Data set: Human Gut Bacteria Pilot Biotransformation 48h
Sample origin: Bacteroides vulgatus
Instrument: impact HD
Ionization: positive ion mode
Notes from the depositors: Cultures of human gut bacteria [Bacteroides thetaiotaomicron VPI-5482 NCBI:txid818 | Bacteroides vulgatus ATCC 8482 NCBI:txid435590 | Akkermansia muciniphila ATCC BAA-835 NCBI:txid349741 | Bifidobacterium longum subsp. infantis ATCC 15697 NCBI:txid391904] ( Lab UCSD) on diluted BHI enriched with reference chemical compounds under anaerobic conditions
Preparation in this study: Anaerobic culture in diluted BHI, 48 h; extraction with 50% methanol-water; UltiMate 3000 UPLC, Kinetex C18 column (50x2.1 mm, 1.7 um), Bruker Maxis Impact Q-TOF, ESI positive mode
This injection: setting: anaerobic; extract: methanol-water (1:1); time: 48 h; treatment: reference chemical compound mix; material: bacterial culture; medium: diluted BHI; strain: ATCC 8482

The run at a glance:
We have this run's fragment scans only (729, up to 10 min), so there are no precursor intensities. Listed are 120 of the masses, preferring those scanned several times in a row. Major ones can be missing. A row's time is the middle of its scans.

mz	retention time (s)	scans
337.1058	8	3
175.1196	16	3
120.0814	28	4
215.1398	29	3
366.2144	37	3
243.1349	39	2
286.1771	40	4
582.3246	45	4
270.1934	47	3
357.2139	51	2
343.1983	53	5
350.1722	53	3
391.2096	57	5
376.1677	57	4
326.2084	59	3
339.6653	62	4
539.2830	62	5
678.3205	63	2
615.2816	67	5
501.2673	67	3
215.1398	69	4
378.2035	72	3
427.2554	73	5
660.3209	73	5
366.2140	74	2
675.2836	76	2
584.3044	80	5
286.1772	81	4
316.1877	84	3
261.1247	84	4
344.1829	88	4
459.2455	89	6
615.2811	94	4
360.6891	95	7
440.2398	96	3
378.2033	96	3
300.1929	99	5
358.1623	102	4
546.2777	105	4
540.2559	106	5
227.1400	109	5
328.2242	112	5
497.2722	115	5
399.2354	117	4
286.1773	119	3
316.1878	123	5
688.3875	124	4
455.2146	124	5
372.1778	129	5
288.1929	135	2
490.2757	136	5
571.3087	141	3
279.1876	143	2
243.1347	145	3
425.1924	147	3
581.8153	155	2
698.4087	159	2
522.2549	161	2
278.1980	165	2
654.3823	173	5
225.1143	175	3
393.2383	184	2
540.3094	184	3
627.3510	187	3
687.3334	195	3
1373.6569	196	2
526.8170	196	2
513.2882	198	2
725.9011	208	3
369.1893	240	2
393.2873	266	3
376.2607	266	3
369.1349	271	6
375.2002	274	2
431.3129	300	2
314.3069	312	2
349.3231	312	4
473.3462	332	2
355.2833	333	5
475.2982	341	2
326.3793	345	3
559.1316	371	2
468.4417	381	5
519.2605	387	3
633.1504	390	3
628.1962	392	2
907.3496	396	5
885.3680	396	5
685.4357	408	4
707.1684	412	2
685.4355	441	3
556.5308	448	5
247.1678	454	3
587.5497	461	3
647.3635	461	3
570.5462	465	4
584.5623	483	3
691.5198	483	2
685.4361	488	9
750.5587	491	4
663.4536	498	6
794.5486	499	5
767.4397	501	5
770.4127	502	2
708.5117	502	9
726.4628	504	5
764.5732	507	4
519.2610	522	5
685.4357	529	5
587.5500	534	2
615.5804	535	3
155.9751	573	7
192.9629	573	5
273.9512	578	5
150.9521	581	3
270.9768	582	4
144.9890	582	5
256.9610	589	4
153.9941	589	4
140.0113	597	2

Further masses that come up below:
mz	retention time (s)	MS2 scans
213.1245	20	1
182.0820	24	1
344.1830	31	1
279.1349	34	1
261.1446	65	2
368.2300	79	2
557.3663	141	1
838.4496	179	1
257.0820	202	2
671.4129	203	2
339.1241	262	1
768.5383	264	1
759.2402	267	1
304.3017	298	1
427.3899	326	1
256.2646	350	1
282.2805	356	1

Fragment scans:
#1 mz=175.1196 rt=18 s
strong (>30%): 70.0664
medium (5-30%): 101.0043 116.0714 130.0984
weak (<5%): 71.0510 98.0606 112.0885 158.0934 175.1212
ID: [M+H]+ of C6H14N4O2, probably Arginine, NC(N)=NCCCC(N)C(=O)O.
Possible structures for C6H14N4O2 [M+H]+ (probability):
- Arginine, NC(N)=NCCCC(N)C(=O)O: 0.84
- other: 0.16
Annotated peaks:
- 70.0664 = C4H8N+
- 116.0714 = C5H10NO2+ (piece *CCCC(N)C(=O)O)
- 130.0984 = C5H12N3O+ loss of CH3NO
- 158.0934 = C6H12N3O2+ loss of NH3
- 175.1212 = precursor

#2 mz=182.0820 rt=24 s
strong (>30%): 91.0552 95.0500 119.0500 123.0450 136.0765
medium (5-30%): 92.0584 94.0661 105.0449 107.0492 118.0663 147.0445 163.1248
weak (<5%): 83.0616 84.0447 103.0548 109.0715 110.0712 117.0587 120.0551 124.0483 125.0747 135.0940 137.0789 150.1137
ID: Tyrosine, C9H11NO3, [M+H]+, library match (level 2). SMILES Oc1ccc(CC(N)C(=O)O)cc1.
Annotated peaks:
- 91.0552 = C7H7+ benzyl/tropylium
- 95.0500 = C6H7O+ (piece *c1ccc(O)cc1)
- 103.0548 = C8H7+ loss of CH5NO3
- 107.0492 = C7H7O+ hydroxybenzyl
- 118.0663 = C8H8N+ loss of CH2O2 + H2O
- 119.0500 = C8H7O+ loss of CH5NO2
- 123.0450 = C7H7O2+ loss of C2H5NO
- 136.0765 = C8H10NO+ tyrosine immonium
- 147.0445 = C9H7O2+ loss of H2O + NH3

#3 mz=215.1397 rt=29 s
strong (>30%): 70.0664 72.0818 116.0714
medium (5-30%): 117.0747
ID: [M+H]+, C10H18N2O3, CC(C)C(N)C(=O)N1CCCC1C(=O)O, Valylproline [level 2] No standard was run, so an isomer is possible.
Annotated peaks:
- 70.0664 = C4H8N+ pyrrolinium (proline/pyrrolidine immonium)
- 72.0818 = C4H10N+ valine immonium
- 116.0714 = C5H10NO2+ (piece *N1CCCC1C(=O)O)

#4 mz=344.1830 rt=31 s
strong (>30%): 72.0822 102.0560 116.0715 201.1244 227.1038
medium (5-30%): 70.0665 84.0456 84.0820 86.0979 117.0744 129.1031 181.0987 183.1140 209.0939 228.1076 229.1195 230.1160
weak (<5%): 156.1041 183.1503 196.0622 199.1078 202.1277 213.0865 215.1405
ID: Tentatively Glu-Val-Pro, CC(C)C(NC(=O)C(N)CCC(=O)O)C(=O)N1CCCC1C(=O)O or a related isomer (C15H25N3O6, [M+H]+). Class: Carboxylic acids and derivatives.
Annotated peaks:
- 70.0665 = C4H8N+
- 84.0456 = C4H6NO+
- 84.0820 = C5H10N+
- 86.0979 = C5H12N+
- 102.0560 = C4H8NO2+
- 116.0715 = C5H10NO2+
- 129.1031 = C6H13N2O+
- 181.0987 = C9H13N2O2+
- 183.1140 = C9H15N2O2+
- 201.1244 = C9H17N2O3+
- 209.0939 = C10H13N2O3+
- 227.1038 = C10H15N2O4+
- 229.1195 = C10H17N2O4+

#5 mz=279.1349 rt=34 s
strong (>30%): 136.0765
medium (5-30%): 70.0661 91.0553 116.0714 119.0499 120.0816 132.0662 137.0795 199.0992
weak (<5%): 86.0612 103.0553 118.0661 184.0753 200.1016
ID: Level 3: C14H18N2O4 | [M+H]+ | tyrosyl-proline or isomer | NC(Cc1ccc(O)cc1)C(=O)N1CCCC1C(=O)O.
Annotated peaks:
- 70.0661 = C4H8N+
- 91.0553 = C7H7+
- 116.0714 = C5H10NO2+
- 119.0499 = C8H7O+
- 120.0816 = C8H10N+
- 132.0662 = C5H10NO3+
- 136.0765 = C8H10NO+

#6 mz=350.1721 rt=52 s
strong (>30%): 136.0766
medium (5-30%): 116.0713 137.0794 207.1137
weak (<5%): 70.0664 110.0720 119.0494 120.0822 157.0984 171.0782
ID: Tentatively Ala-Tyr-Pro, CC(N)C(=O)NC(Cc1ccc(O)cc1)C(=O)N1CCCC1C(=O)O or a related isomer (C17H23N3O5, [M+H]+).
Possible structures for C17H23N3O5 [M+H]+ (probability):
- Ala-Tyr-Pro, CC(N)C(=O)NC(Cc1ccc(O)cc1)C(=O)N1CCCC1C(=O)O: 0.27
- Tyr-Ala-Pro, CC(NC(=O)C(N)Cc1ccc(O)cc1)C(=O)N1CCCC1C(=O)O: 0.14
- other: 0.59
Annotated peaks:
- 70.0664 = C4H8N+
- 116.0713 = C5H10NO2+
- 136.0766 = C8H10NO+
- 207.1137 = C11H15N2O2+

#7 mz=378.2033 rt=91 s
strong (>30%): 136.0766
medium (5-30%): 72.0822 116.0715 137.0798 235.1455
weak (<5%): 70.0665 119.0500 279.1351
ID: [M+H]+ of C19H27N3O5; probably Tyr-Val-Pro, CC(C)C(NC(=O)C(N)Cc1ccc(O)cc1)C(=O)N1CCCC1C(=O)O or a near isomer. Class: Carboxylic acids and derivatives.
Annotated peaks:
- 116.0715 = C5H10NO2+
- 136.0766 = C8H10NO+
- 235.1455 = C13H19N2O2+
- 279.1351 = C14H19N2O4+ loss of C5H9NO

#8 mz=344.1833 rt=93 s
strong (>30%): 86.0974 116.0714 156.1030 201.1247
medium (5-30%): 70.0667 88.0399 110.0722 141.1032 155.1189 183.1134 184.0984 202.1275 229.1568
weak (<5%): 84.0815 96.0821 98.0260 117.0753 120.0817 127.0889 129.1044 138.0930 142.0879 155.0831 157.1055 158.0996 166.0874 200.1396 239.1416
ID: Tentatively Asp-Ile-Pro, CCC(C)C(NC(=O)C(N)CC(=O)O)C(=O)N1CCCC1C(=O)O or a related isomer (C15H25N3O6, [M+H]+). Class: Carboxylic acids and derivatives.
Possible structures for C15H25N3O6 [M+H]+ (probability):
- Asp-Ile-Pro, CCC(C)C(NC(=O)C(N)CC(=O)O)C(=O)N1CCCC1C(=O)O: 0.38
- Asp-Leu-Pro, CC(C)CC(NC(=O)C(N)CC(=O)O)C(=O)N1CCCC1C(=O)O: 0.04
- other: 0.58
Annotated peaks:
- 86.0974 = C5H12N+
- 88.0399 = C3H6NO2+
- 110.0722 = C5H8N3+
- 116.0714 = C5H10NO2+
- 141.1032 = C7H13N2O+
- 155.1189 = C8H15N2O+
- 156.1030 = C8H14NO2+
- 183.1134 = C9H15N2O2+
- 184.0984 = C9H14NO3+
- 201.1247 = C9H17N2O3+
- 229.1568 = C11H21N2O3+

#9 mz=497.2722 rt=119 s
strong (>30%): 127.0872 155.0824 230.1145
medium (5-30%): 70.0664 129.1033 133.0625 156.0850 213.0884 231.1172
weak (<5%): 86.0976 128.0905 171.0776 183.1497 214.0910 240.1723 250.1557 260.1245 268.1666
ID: Tentatively CCC(C)C(NC(=O)C1CCCN1C(=O)CN)C(=O)N1CCCC1C(=O)NC(CC(N)=O)C(=O)O or a related isomer (C22H36N6O7, [M+H]+).
Annotated peaks:
- 70.0664 = C4H8N+
- 127.0872 = C6H11N2O+
- 129.1033 = C6H13N2O+
- 133.0625 = C4H9N2O3+
- 155.0824 = C7H11N2O2+
- 213.0884 = C9H13N2O4+
- 230.1145 = C9H16N3O4+

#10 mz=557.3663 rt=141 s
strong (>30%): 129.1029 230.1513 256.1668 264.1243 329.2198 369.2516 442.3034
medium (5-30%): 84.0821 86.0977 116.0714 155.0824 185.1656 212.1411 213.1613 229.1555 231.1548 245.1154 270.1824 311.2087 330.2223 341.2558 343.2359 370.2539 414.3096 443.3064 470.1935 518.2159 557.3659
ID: Tentatively CCC(C)C(NC(=O)C(NC(=O)C(CCCCN)NC(=O)C(N)C(C)O)C(C)C)C(=O)N1CCCC1C(=O)O or a related isomer (C26H48N6O7, [M+H]+).
Possible structures for C26H48N6O7 [M+H]+ (probability):
- CCC(C)C(NC(=O)C(NC(=O)C(CCCCN)NC(=O)C(N)C(C)O)C(C)C)C(=O)N1CCCC1C(=O)O: 0.37
- other: 0.63
Annotated peaks:
- 84.0821 = C5H10N+
- 86.0977 = C5H12N+
- 116.0714 = C5H10NO2+
- 129.1029 = C6H13N2O+
- 155.0824 = C7H11N2O2+
- 185.1656 = C10H21N2O+
- 212.1411 = C10H18N3O2+
- 213.1613 = C11H21N2O2+
- 229.1555 = C11H21N2O3+
- 230.1513 = C10H20N3O3+
- 256.1668 = C12H22N3O3+
- 264.1243 = C14H18NO4+
- 270.1824 = C13H24N3O3+
- 329.2198 = C15H29N4O4+
- 341.2558 = C17H33N4O3+
- 343.2359 = C16H31N4O4+
- 369.2516 = C18H33N4O4+
- 414.3096 = C20H40N5O4+
- 442.3034 = C21H40N5O5+
- 557.3659 = precursor

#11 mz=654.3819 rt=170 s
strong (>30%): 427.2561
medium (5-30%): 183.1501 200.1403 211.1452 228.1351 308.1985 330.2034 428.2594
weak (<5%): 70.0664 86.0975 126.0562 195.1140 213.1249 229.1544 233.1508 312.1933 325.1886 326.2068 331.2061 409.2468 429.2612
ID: Tentatively CCC(C)C(NC(=O)C(N)CC(N)=O)C(=O)N1CCCC1C(=O)N1CCCC1C(=O)NC(CC(C)C)C(=O)NC(C(=O)O)C(C)O or a related isomer (C30H51N7O9, [M+H]+).
Possible structures for C30H51N7O9 [M+H]+ (probability):
- CCC(C)C(NC(=O)C(N)CC(N)=O)C(=O)N1CCCC1C(=O)N1CCCC1C(=O)NC(CC(C)C)C(=O)NC(C(=O)O)C(C)O: 0.37
- CC(C)CC(NC(=O)C1CCCN1C(=O)C1CCCN1C(=O)C(CC(C)C)NC(=O)C(N)CC(N)=O)C(=O)NC(C(=O)O)C(C)O: 0.06
- other: 0.57
Annotated peaks:
- 183.1501 = C10H19N2O+
- 195.1140 = C10H15N2O2+
- 200.1403 = C9H18N3O2+
- 211.1452 = C11H19N2O2+
- 228.1351 = C10H18N3O3+
- 308.1985 = C16H26N3O3+
- 330.2034 = C15H28N3O5+

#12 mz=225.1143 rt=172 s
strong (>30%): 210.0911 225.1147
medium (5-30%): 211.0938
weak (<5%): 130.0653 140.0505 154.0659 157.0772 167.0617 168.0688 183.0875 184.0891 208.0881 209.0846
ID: [M+H]+, C13H12N4, Cn1c(N)nc2ncc(-c3ccccc3)cc21, PHIP [level 2] Isomers are not excluded.
Annotated peaks:
- 130.0653 = C9H8N+ loss of C4H5N3
- 140.0505 = C10H6N+ loss of C3H7N3
- 154.0659 = C11H8N+ loss of C2H5N3
- 157.0772 = C10H9N2+ loss of C3H4N2
- 167.0617 = C11H7N2+ loss of C2H6N2
- 208.0881 = C13H10N3+ loss of NH3
- 210.0911 = C12H10N4+•
- 225.1147 = precursor

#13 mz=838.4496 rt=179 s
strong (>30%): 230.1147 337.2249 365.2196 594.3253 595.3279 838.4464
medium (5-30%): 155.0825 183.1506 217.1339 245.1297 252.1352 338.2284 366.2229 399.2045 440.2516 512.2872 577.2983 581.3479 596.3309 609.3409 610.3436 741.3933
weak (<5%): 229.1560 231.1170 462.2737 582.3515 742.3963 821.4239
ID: Tentatively CCC(C)C(NC(=O)C1CCCN1C(=O)CNC(=O)C1CCCN1C(=O)C(Cc1ccccc1)NC(=O)C1CCCN1)C(=O)N1CCCC1C(=O)NC(CC(N)=O)C(=O)O or a related isomer (C41H59N9O10, [M+H]+).
Annotated peaks:
- 155.0825 = C7H11N2O2+
- 183.1506 = C10H19N2O+
- 217.1339 = C13H17N2O+
- 230.1147 = C9H16N3O4+
- 245.1297 = C14H17N2O2+
- 252.1352 = C12H18N3O3+
- 838.4464 = precursor

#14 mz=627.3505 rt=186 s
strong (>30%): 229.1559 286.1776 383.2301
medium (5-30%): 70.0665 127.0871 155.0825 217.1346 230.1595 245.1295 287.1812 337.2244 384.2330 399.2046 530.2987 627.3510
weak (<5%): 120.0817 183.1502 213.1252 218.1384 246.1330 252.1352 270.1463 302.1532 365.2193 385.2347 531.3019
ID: [M+H]+ of C32H46N6O7; probably Isoleucine, L-prolyl-phenylalanyl-prolylglycyl-prolyl-, CCC(C)C(NC(=O)C1CCCN1C(=O)CNC(=O)C1CCCN1C(=O)C(Cc1ccccc1)NC(=O)C1CCCN1)C(=O)O or a near isomer.
Annotated peaks:
- 70.0665 = C4H8N+
- 127.0871 = C6H11N2O+
- 155.0825 = C7H11N2O2+
- 217.1346 = C13H17N2O+
- 229.1559 = C11H21N2O3+
- 245.1295 = C14H17N2O2+
- 252.1352 = C12H18N3O3+
- 270.1463 = C12H20N3O4+
- 286.1776 = C13H24N3O4+
- 383.2301 = C18H31N4O5+
- 399.2046 = C21H27N4O4+
- 530.2987 = C27H40N5O6+ loss of C5H7NO
- 627.3510 = precursor

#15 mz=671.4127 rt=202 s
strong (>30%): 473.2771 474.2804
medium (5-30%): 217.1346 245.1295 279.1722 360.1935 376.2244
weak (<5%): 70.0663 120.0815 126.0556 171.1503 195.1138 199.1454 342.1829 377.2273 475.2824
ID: Tentatively CC(C)CC(NC(=O)C(Cc1ccccc1)NC(=O)C1CCCN1C(=O)C1CCCN1C(=O)C(NC(=O)C(N)C(C)C)C(C)C)C(=O)O or a related isomer (C35H54N6O7, [M+H]+).
Annotated peaks:
- 120.0815 = C8H10N+
- 217.1346 = C13H17N2O+
- 245.1295 = C14H17N2O2+
- 279.1722 = C15H23N2O3+
- 342.1829 = C19H24N3O3+
- 360.1935 = C19H26N3O4+
- 376.2244 = C20H30N3O4+
- 473.2771 = C25H37N4O5+

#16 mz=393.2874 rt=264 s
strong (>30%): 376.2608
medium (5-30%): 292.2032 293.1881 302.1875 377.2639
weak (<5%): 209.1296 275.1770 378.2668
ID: [M+NH4]+ of C21H33N3O3; best candidate, uncertain: CC(C)(C)C(=O)Nc1cc(NC(=O)C(C)(C)C)cc(NC(=O)C(C)(C)C)c1. Class: Benzene and substituted derivatives.
Possible structures for C21H33N3O3 [M+NH4]+ (probability):
- CC(C)(C)C(=O)Nc1cc(NC(=O)C(C)(C)C)cc(NC(=O)C(C)(C)C)c1: 0.67
- N-[3,5-bis(2-methylbutanoylamino)phenyl]-2-methylbutanamide, CCC(C)C(=O)Nc1cc(NC(=O)C(C)CC)cc(NC(=O)C(C)CC)c1: 0.05
- other: 0.28
Annotated peaks:
- 209.1296 = C11H17N2O2+
- 292.2032 = C16H26N3O2+
- 293.1881 = C16H25N2O3+
- 376.2608 = C21H34N3O3+ loss of NH3

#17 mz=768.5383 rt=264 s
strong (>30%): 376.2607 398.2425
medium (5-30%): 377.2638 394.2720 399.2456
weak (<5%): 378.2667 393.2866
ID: Elutes with scan 16, and the two masses fit one molecule, C21H33N3O3, as [M+NH4]+ there and [2M+NH4]+ here. [2M+NH4]+ of C21H33N3O3; best candidate, uncertain: CC(C)(C)C(=O)Nc1cc(NC(=O)C(C)(C)C)cc(NC(=O)C(C)(C)C)c1. This ion alone may not settle the call.
Annotated peaks:
- 376.2607 = C21H34N3O3+
- 398.2425 = C18H32N5O5+

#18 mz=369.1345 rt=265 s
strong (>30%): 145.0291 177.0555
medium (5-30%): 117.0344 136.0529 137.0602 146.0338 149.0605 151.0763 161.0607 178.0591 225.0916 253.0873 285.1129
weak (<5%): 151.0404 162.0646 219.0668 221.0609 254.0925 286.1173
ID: curcumin, C21H20O6, [M+H]+, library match (level 2). SMILES COc1cc(C=CC(=O)CC(=O)C=Cc2ccc(O)c(OC)c2)ccc1O.
Annotated peaks:
- 117.0344 = C8H5O+
- 137.0602 = C8H9O2+
- 145.0291 = C9H5O2+
- 149.0605 = C9H9O2+ (piece *C=Cc1ccc(O)c(OC)c1)
- 151.0404 = C8H7O3+
- 151.0763 = C9H11O2+ (piece *C=Cc1ccc(O)c(OC)c1)
- 161.0607 = C10H9O2+
- 177.0555 = C10H9O3+ feruloyl acylium
- 219.0668 = C12H11O4+ (piece *C(=O)CC(=O)C=Cc1ccc(O)c(OC)c1)
- 221.0609 = C15H9O2+
- 225.0916 = C15H13O2+
- 253.0873 = C16H13O3+
- 285.1129 = C17H17O4+ loss of C4H4O2

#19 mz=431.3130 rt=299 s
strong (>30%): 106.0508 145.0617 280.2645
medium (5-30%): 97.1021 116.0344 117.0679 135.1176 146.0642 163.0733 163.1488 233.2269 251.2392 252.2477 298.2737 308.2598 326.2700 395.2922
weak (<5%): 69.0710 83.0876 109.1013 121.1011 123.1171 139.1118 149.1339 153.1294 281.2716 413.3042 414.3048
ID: Tentatively N-3-hydroxy-13-methyl-hexadecanoyl glycyl-serine, CC(C)CCCCCCCCCCCC(O)CC(=O)NCC(=O)NC(CO)C(=O)O or a related isomer (C22H42N2O6, [M+H]+).
Annotated peaks:
- 97.1021 = C7H13+
- 106.0508 = C3H8NO3+
- 116.0344 = C4H6NO3+
- 121.1011 = C9H13+
- 123.1171 = C9H15+
- 135.1176 = C10H15+
- 145.0617 = C5H9N2O3+
- 149.1339 = C11H17+
- 163.0733 = C5H11N2O4+
- 163.1488 = C12H19+
- 233.2269 = C17H29+
- 251.2392 = C17H31O+
- 280.2645 = C18H34NO+
- 308.2598 = C19H34NO2+
- 326.2700 = C19H36NO3+
- 395.2922 = C22H39N2O4+ loss of 2 H2O
- 413.3042 = C22H41N2O5+ loss of H2O

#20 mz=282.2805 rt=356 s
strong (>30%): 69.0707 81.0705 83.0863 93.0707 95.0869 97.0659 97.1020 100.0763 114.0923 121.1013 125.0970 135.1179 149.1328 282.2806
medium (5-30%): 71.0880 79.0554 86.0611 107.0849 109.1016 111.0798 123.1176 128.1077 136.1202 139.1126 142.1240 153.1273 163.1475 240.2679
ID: A weak lead: FA 18:1 amide, C18H35NO, [M+H]+.
Annotated peaks:
- 69.0707 = C5H9+
- 79.0554 = C6H7+
- 81.0705 = C6H9+
- 83.0863 = C6H11+
- 86.0611 = C4H8NO+
- 93.0707 = C7H9+
- 95.0869 = C7H11+
- 97.0659 = C6H9O+
- 97.1020 = C7H13+
- 100.0763 = C5H10NO+
- 109.1016 = C8H13+
- 114.0923 = C6H12NO+
- 121.1013 = C9H13+
- 123.1176 = C9H15+
- 125.0970 = C8H13O+
- 128.1077 = C7H14NO+
- 135.1179 = C10H15+
- 139.1126 = C9H15O+
- 142.1240 = C8H16NO+
- 149.1328 = C11H17+
- 282.2806 = precursor

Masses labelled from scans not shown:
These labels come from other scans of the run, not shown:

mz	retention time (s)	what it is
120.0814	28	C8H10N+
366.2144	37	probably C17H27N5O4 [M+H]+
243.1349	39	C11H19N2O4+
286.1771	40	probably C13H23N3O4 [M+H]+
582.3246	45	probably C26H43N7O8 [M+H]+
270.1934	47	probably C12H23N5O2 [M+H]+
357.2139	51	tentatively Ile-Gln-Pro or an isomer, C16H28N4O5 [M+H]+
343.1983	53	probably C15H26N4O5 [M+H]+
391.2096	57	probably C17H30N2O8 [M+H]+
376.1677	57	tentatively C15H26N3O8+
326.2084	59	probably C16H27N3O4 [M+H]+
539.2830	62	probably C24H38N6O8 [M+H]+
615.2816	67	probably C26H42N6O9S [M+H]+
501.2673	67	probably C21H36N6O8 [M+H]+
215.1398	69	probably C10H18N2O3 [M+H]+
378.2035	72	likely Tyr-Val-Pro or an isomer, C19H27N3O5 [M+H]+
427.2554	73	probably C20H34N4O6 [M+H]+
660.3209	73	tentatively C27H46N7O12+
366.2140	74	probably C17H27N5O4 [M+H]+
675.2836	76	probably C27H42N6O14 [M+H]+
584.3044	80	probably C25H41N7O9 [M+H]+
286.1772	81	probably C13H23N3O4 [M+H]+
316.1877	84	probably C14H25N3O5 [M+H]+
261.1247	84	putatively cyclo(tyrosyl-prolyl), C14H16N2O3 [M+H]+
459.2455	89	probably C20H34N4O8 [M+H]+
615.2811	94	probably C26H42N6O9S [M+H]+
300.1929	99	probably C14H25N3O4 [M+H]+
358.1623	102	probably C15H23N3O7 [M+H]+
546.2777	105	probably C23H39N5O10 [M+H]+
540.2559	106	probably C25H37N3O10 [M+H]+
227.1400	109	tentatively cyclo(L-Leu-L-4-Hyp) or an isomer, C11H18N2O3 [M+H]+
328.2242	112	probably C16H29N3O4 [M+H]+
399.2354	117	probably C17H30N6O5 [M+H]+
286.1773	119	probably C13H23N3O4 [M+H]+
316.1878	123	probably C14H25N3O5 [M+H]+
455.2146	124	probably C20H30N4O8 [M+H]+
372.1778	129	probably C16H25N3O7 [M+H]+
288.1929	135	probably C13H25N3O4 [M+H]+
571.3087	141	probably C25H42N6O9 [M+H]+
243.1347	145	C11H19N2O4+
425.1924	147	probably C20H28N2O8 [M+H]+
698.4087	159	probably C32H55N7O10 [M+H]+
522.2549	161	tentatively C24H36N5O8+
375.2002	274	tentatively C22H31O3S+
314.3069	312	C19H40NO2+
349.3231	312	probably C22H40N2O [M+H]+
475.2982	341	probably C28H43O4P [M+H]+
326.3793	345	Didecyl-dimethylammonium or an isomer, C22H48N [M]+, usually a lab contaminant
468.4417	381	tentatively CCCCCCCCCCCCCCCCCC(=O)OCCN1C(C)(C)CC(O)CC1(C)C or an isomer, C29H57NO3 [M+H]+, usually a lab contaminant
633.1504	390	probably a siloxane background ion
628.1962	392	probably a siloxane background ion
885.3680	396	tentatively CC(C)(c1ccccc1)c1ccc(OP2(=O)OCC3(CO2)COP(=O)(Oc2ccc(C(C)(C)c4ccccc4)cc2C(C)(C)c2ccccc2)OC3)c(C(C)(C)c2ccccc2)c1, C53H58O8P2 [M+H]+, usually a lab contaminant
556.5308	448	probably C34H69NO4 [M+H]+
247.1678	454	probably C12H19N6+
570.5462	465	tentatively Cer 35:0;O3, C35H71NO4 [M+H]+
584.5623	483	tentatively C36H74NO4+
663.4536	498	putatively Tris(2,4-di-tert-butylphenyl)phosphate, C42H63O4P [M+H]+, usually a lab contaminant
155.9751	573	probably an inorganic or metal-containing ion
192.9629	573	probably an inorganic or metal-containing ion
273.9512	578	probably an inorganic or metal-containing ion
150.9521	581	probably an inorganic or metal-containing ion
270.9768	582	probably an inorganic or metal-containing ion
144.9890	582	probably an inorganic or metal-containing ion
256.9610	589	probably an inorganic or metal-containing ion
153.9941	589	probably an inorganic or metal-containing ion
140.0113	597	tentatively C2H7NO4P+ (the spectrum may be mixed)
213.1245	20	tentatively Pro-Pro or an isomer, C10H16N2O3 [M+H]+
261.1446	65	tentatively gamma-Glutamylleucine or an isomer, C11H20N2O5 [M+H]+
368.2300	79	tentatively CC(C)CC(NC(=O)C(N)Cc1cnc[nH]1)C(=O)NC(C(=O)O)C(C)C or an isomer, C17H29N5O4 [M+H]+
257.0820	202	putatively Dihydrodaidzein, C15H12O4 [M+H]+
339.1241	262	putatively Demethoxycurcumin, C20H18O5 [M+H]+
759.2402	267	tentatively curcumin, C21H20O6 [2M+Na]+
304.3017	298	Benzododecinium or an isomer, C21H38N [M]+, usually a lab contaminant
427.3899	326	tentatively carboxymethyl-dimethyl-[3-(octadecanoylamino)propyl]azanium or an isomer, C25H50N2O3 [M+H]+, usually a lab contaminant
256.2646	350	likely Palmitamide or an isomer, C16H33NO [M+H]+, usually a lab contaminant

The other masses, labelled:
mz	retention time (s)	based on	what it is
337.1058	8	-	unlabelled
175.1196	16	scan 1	likely Arginine, C6H14N4O2 [M+H]+
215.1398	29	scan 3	putatively Valylproline, C10H18N2O3 [M+H]+
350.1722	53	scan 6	tentatively Ala-Tyr-Pro or an isomer, C17H23N3O5 [M+H]+
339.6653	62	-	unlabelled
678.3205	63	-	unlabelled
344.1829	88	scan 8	tentatively Asp-Ile-Pro or an isomer, C15H25N3O6 [M+H]+
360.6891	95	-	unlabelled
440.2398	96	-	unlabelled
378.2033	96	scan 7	likely Tyr-Val-Pro or an isomer, C19H27N3O5 [M+H]+
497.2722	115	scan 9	tentatively CCC(C)C(NC(=O)C1CCCN1C(=O)CN)C(=O)N1CCCC1C(=O)NC(CC(N)=O)C(=O)O or an isomer, C22H36N6O7 [M+H]+
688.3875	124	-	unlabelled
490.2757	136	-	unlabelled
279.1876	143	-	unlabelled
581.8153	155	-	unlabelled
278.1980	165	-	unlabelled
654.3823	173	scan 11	tentatively CCC(C)C(NC(=O)C(N)CC(N)=O)C(=O)N1CCCC1C(=O)N1CCCC1C(=O)NC(CC(C)C)C(=O)NC(C(=O)O)C(C)O or an isomer, C30H51N7O9 [M+H]+
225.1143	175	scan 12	putatively PHIP, C13H12N4 [M+H]+
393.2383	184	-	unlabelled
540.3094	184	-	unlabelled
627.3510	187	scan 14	likely Isoleucine, L-prolyl-phenylalanyl-prolylglycyl-prolyl- or an isomer, C32H46N6O7 [M+H]+
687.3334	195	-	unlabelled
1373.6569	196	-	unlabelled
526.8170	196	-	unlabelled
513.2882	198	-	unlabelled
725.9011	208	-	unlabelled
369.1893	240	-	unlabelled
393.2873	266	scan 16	tentatively CC(C)(C)C(=O)Nc1cc(NC(=O)C(C)(C)C)cc(NC(=O)C(C)(C)C)c1, C21H33N3O3 [M+NH4]+, usually a lab contaminant
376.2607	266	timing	probably [M+H]+ of the molecule that gives 393.2873 (C21H33N3O3), usually a lab contaminant
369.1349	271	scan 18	putatively curcumin, C21H20O6 [M+H]+
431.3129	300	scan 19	tentatively N-3-hydroxy-13-methyl-hexadecanoyl glycyl-serine or an isomer, C22H42N2O6 [M+H]+
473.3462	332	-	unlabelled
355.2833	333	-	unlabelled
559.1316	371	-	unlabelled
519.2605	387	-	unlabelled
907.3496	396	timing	probably [M+Na]+ of the molecule that gives 885.3680 (C53H58O8P2), usually a lab contaminant
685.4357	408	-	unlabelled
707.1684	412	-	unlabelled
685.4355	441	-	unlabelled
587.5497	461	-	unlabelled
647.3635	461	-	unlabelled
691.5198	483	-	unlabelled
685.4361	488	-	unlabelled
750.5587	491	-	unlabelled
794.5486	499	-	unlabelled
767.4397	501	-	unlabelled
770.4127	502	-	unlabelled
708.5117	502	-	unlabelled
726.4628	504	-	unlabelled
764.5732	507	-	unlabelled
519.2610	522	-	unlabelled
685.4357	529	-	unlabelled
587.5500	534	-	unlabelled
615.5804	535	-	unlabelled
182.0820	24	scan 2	putatively Tyrosine, C9H11NO3 [M+H]+
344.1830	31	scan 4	tentatively Glu-Val-Pro or an isomer, C15H25N3O6 [M+H]+
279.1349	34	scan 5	tentatively tyrosyl-proline or an isomer, C14H18N2O4 [M+H]+
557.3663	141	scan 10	tentatively CCC(C)C(NC(=O)C(NC(=O)C(CCCCN)NC(=O)C(N)C(C)O)C(C)C)C(=O)N1CCCC1C(=O)O or an isomer, C26H48N6O7 [M+H]+
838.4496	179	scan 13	tentatively CCC(C)C(NC(=O)C1CCCN1C(=O)CNC(=O)C1CCCN1C(=O)C(Cc1ccccc1)NC(=O)C1CCCN1)C(=O)N1CCCC1C(=O)NC(CC(N)=O)C(=O)O or an isomer, C41H59N9O10 [M+H]+
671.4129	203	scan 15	tentatively CC(C)CC(NC(=O)C(Cc1ccccc1)NC(=O)C1CCCN1C(=O)C1CCCN1C(=O)C(NC(=O)C(N)C(C)C)C(C)C)C(=O)O or an isomer, C35H54N6O7 [M+H]+
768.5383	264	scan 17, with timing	probably [2M+NH4]+ of the molecule that gives 393.2873 (C21H33N3O3), usually a lab contaminant
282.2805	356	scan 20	tentatively FA 18:1 amide, C18H35NO [M+H]+, usually a lab contaminant

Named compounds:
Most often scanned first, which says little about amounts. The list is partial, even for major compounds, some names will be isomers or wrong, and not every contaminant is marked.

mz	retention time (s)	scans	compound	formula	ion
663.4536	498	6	putatively Tris(2,4-di-tert-butylphenyl)phosphate, usually a lab contaminant	C42H63O4P	[M+H]+
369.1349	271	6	putatively curcumin	C21H20O6	[M+H]+
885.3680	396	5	tentatively CC(C)(c1ccccc1)c1ccc(OP2(=O)OCC3(CO2)COP(=O)(Oc2ccc(C(C)(C)c4ccccc4)cc2C(C)(C)c2ccccc2)OC3)c(C(C)(C)c2ccccc2)c1, usually a lab contaminant	C53H58O8P2	[M+H]+
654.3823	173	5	tentatively CCC(C)C(NC(=O)C(N)CC(N)=O)C(=O)N1CCCC1C(=O)N1CCCC1C(=O)NC(CC(C)C)C(=O)NC(C(=O)O)C(C)O or an isomer	C30H51N7O9	[M+H]+
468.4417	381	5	tentatively CCCCCCCCCCCCCCCCCC(=O)OCCN1C(C)(C)CC(O)CC1(C)C or an isomer, usually a lab contaminant	C29H57NO3	[M+H]+
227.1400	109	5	tentatively cyclo(L-Leu-L-4-Hyp) or an isomer	C11H18N2O3	[M+H]+
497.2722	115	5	tentatively CCC(C)C(NC(=O)C1CCCN1C(=O)CN)C(=O)N1CCCC1C(=O)NC(CC(N)=O)C(=O)O or an isomer	C22H36N6O7	[M+H]+
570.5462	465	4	tentatively Cer 35:0;O3	C35H71NO4	[M+H]+
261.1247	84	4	putatively cyclo(tyrosyl-prolyl)	C14H16N2O3	[M+H]+
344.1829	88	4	tentatively Asp-Ile-Pro or an isomer	C15H25N3O6	[M+H]+
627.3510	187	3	likely Isoleucine, L-prolyl-phenylalanyl-prolylglycyl-prolyl- or an isomer	C32H46N6O7	[M+H]+
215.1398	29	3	putatively Valylproline	C10H18N2O3	[M+H]+
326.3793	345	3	Didecyl-dimethylammonium or an isomer, usually a lab contaminant	C22H48N	[M]+
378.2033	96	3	likely Tyr-Val-Pro or an isomer	C19H27N3O5	[M+H]+
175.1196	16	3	likely Arginine	C6H14N4O2	[M+H]+
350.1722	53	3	tentatively Ala-Tyr-Pro or an isomer	C17H23N3O5	[M+H]+
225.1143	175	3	putatively PHIP	C13H12N4	[M+H]+
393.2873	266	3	tentatively CC(C)(C)C(=O)Nc1cc(NC(=O)C(C)(C)C)cc(NC(=O)C(C)(C)C)c1, usually a lab contaminant	C21H33N3O3	[M+NH4]+
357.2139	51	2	tentatively Ile-Gln-Pro or an isomer	C16H28N4O5	[M+H]+
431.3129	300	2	tentatively N-3-hydroxy-13-methyl-hexadecanoyl glycyl-serine or an isomer	C22H42N2O6	[M+H]+
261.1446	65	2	tentatively gamma-Glutamylleucine or an isomer	C11H20N2O5	[M+H]+
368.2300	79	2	tentatively CC(C)CC(NC(=O)C(N)Cc1cnc[nH]1)C(=O)NC(C(=O)O)C(C)C or an isomer	C17H29N5O4	[M+H]+
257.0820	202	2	putatively Dihydrodaidzein	C15H12O4	[M+H]+
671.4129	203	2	tentatively CC(C)CC(NC(=O)C(Cc1ccccc1)NC(=O)C1CCCN1C(=O)C1CCCN1C(=O)C(NC(=O)C(N)C(C)C)C(C)C)C(=O)O or an isomer	C35H54N6O7	[M+H]+
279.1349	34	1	tentatively tyrosyl-proline or an isomer	C14H18N2O4	[M+H]+
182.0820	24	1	putatively Tyrosine	C9H11NO3	[M+H]+
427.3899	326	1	tentatively carboxymethyl-dimethyl-[3-(octadecanoylamino)propyl]azanium or an isomer, usually a lab contaminant	C25H50N2O3	[M+H]+
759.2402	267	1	tentatively curcumin	C21H20O6	[2M+Na]+
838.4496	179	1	tentatively CCC(C)C(NC(=O)C1CCCN1C(=O)CNC(=O)C1CCCN1C(=O)C(Cc1ccccc1)NC(=O)C1CCCN1)C(=O)N1CCCC1C(=O)NC(CC(N)=O)C(=O)O or an isomer	C41H59N9O10	[M+H]+
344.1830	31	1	tentatively Glu-Val-Pro or an isomer	C15H25N3O6	[M+H]+
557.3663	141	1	tentatively CCC(C)C(NC(=O)C(NC(=O)C(CCCCN)NC(=O)C(N)C(C)O)C(C)C)C(=O)N1CCCC1C(=O)O or an isomer	C26H48N6O7	[M+H]+
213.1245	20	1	tentatively Pro-Pro or an isomer	C10H16N2O3	[M+H]+
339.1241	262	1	putatively Demethoxycurcumin	C20H18O5	[M+H]+
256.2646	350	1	likely Palmitamide or an isomer, usually a lab contaminant	C16H33NO	[M+H]+
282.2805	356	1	tentatively FA 18:1 amide, usually a lab contaminant	C18H35NO	[M+H]+
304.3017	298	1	Benzododecinium or an isomer, usually a lab contaminant	C21H38N	[M]+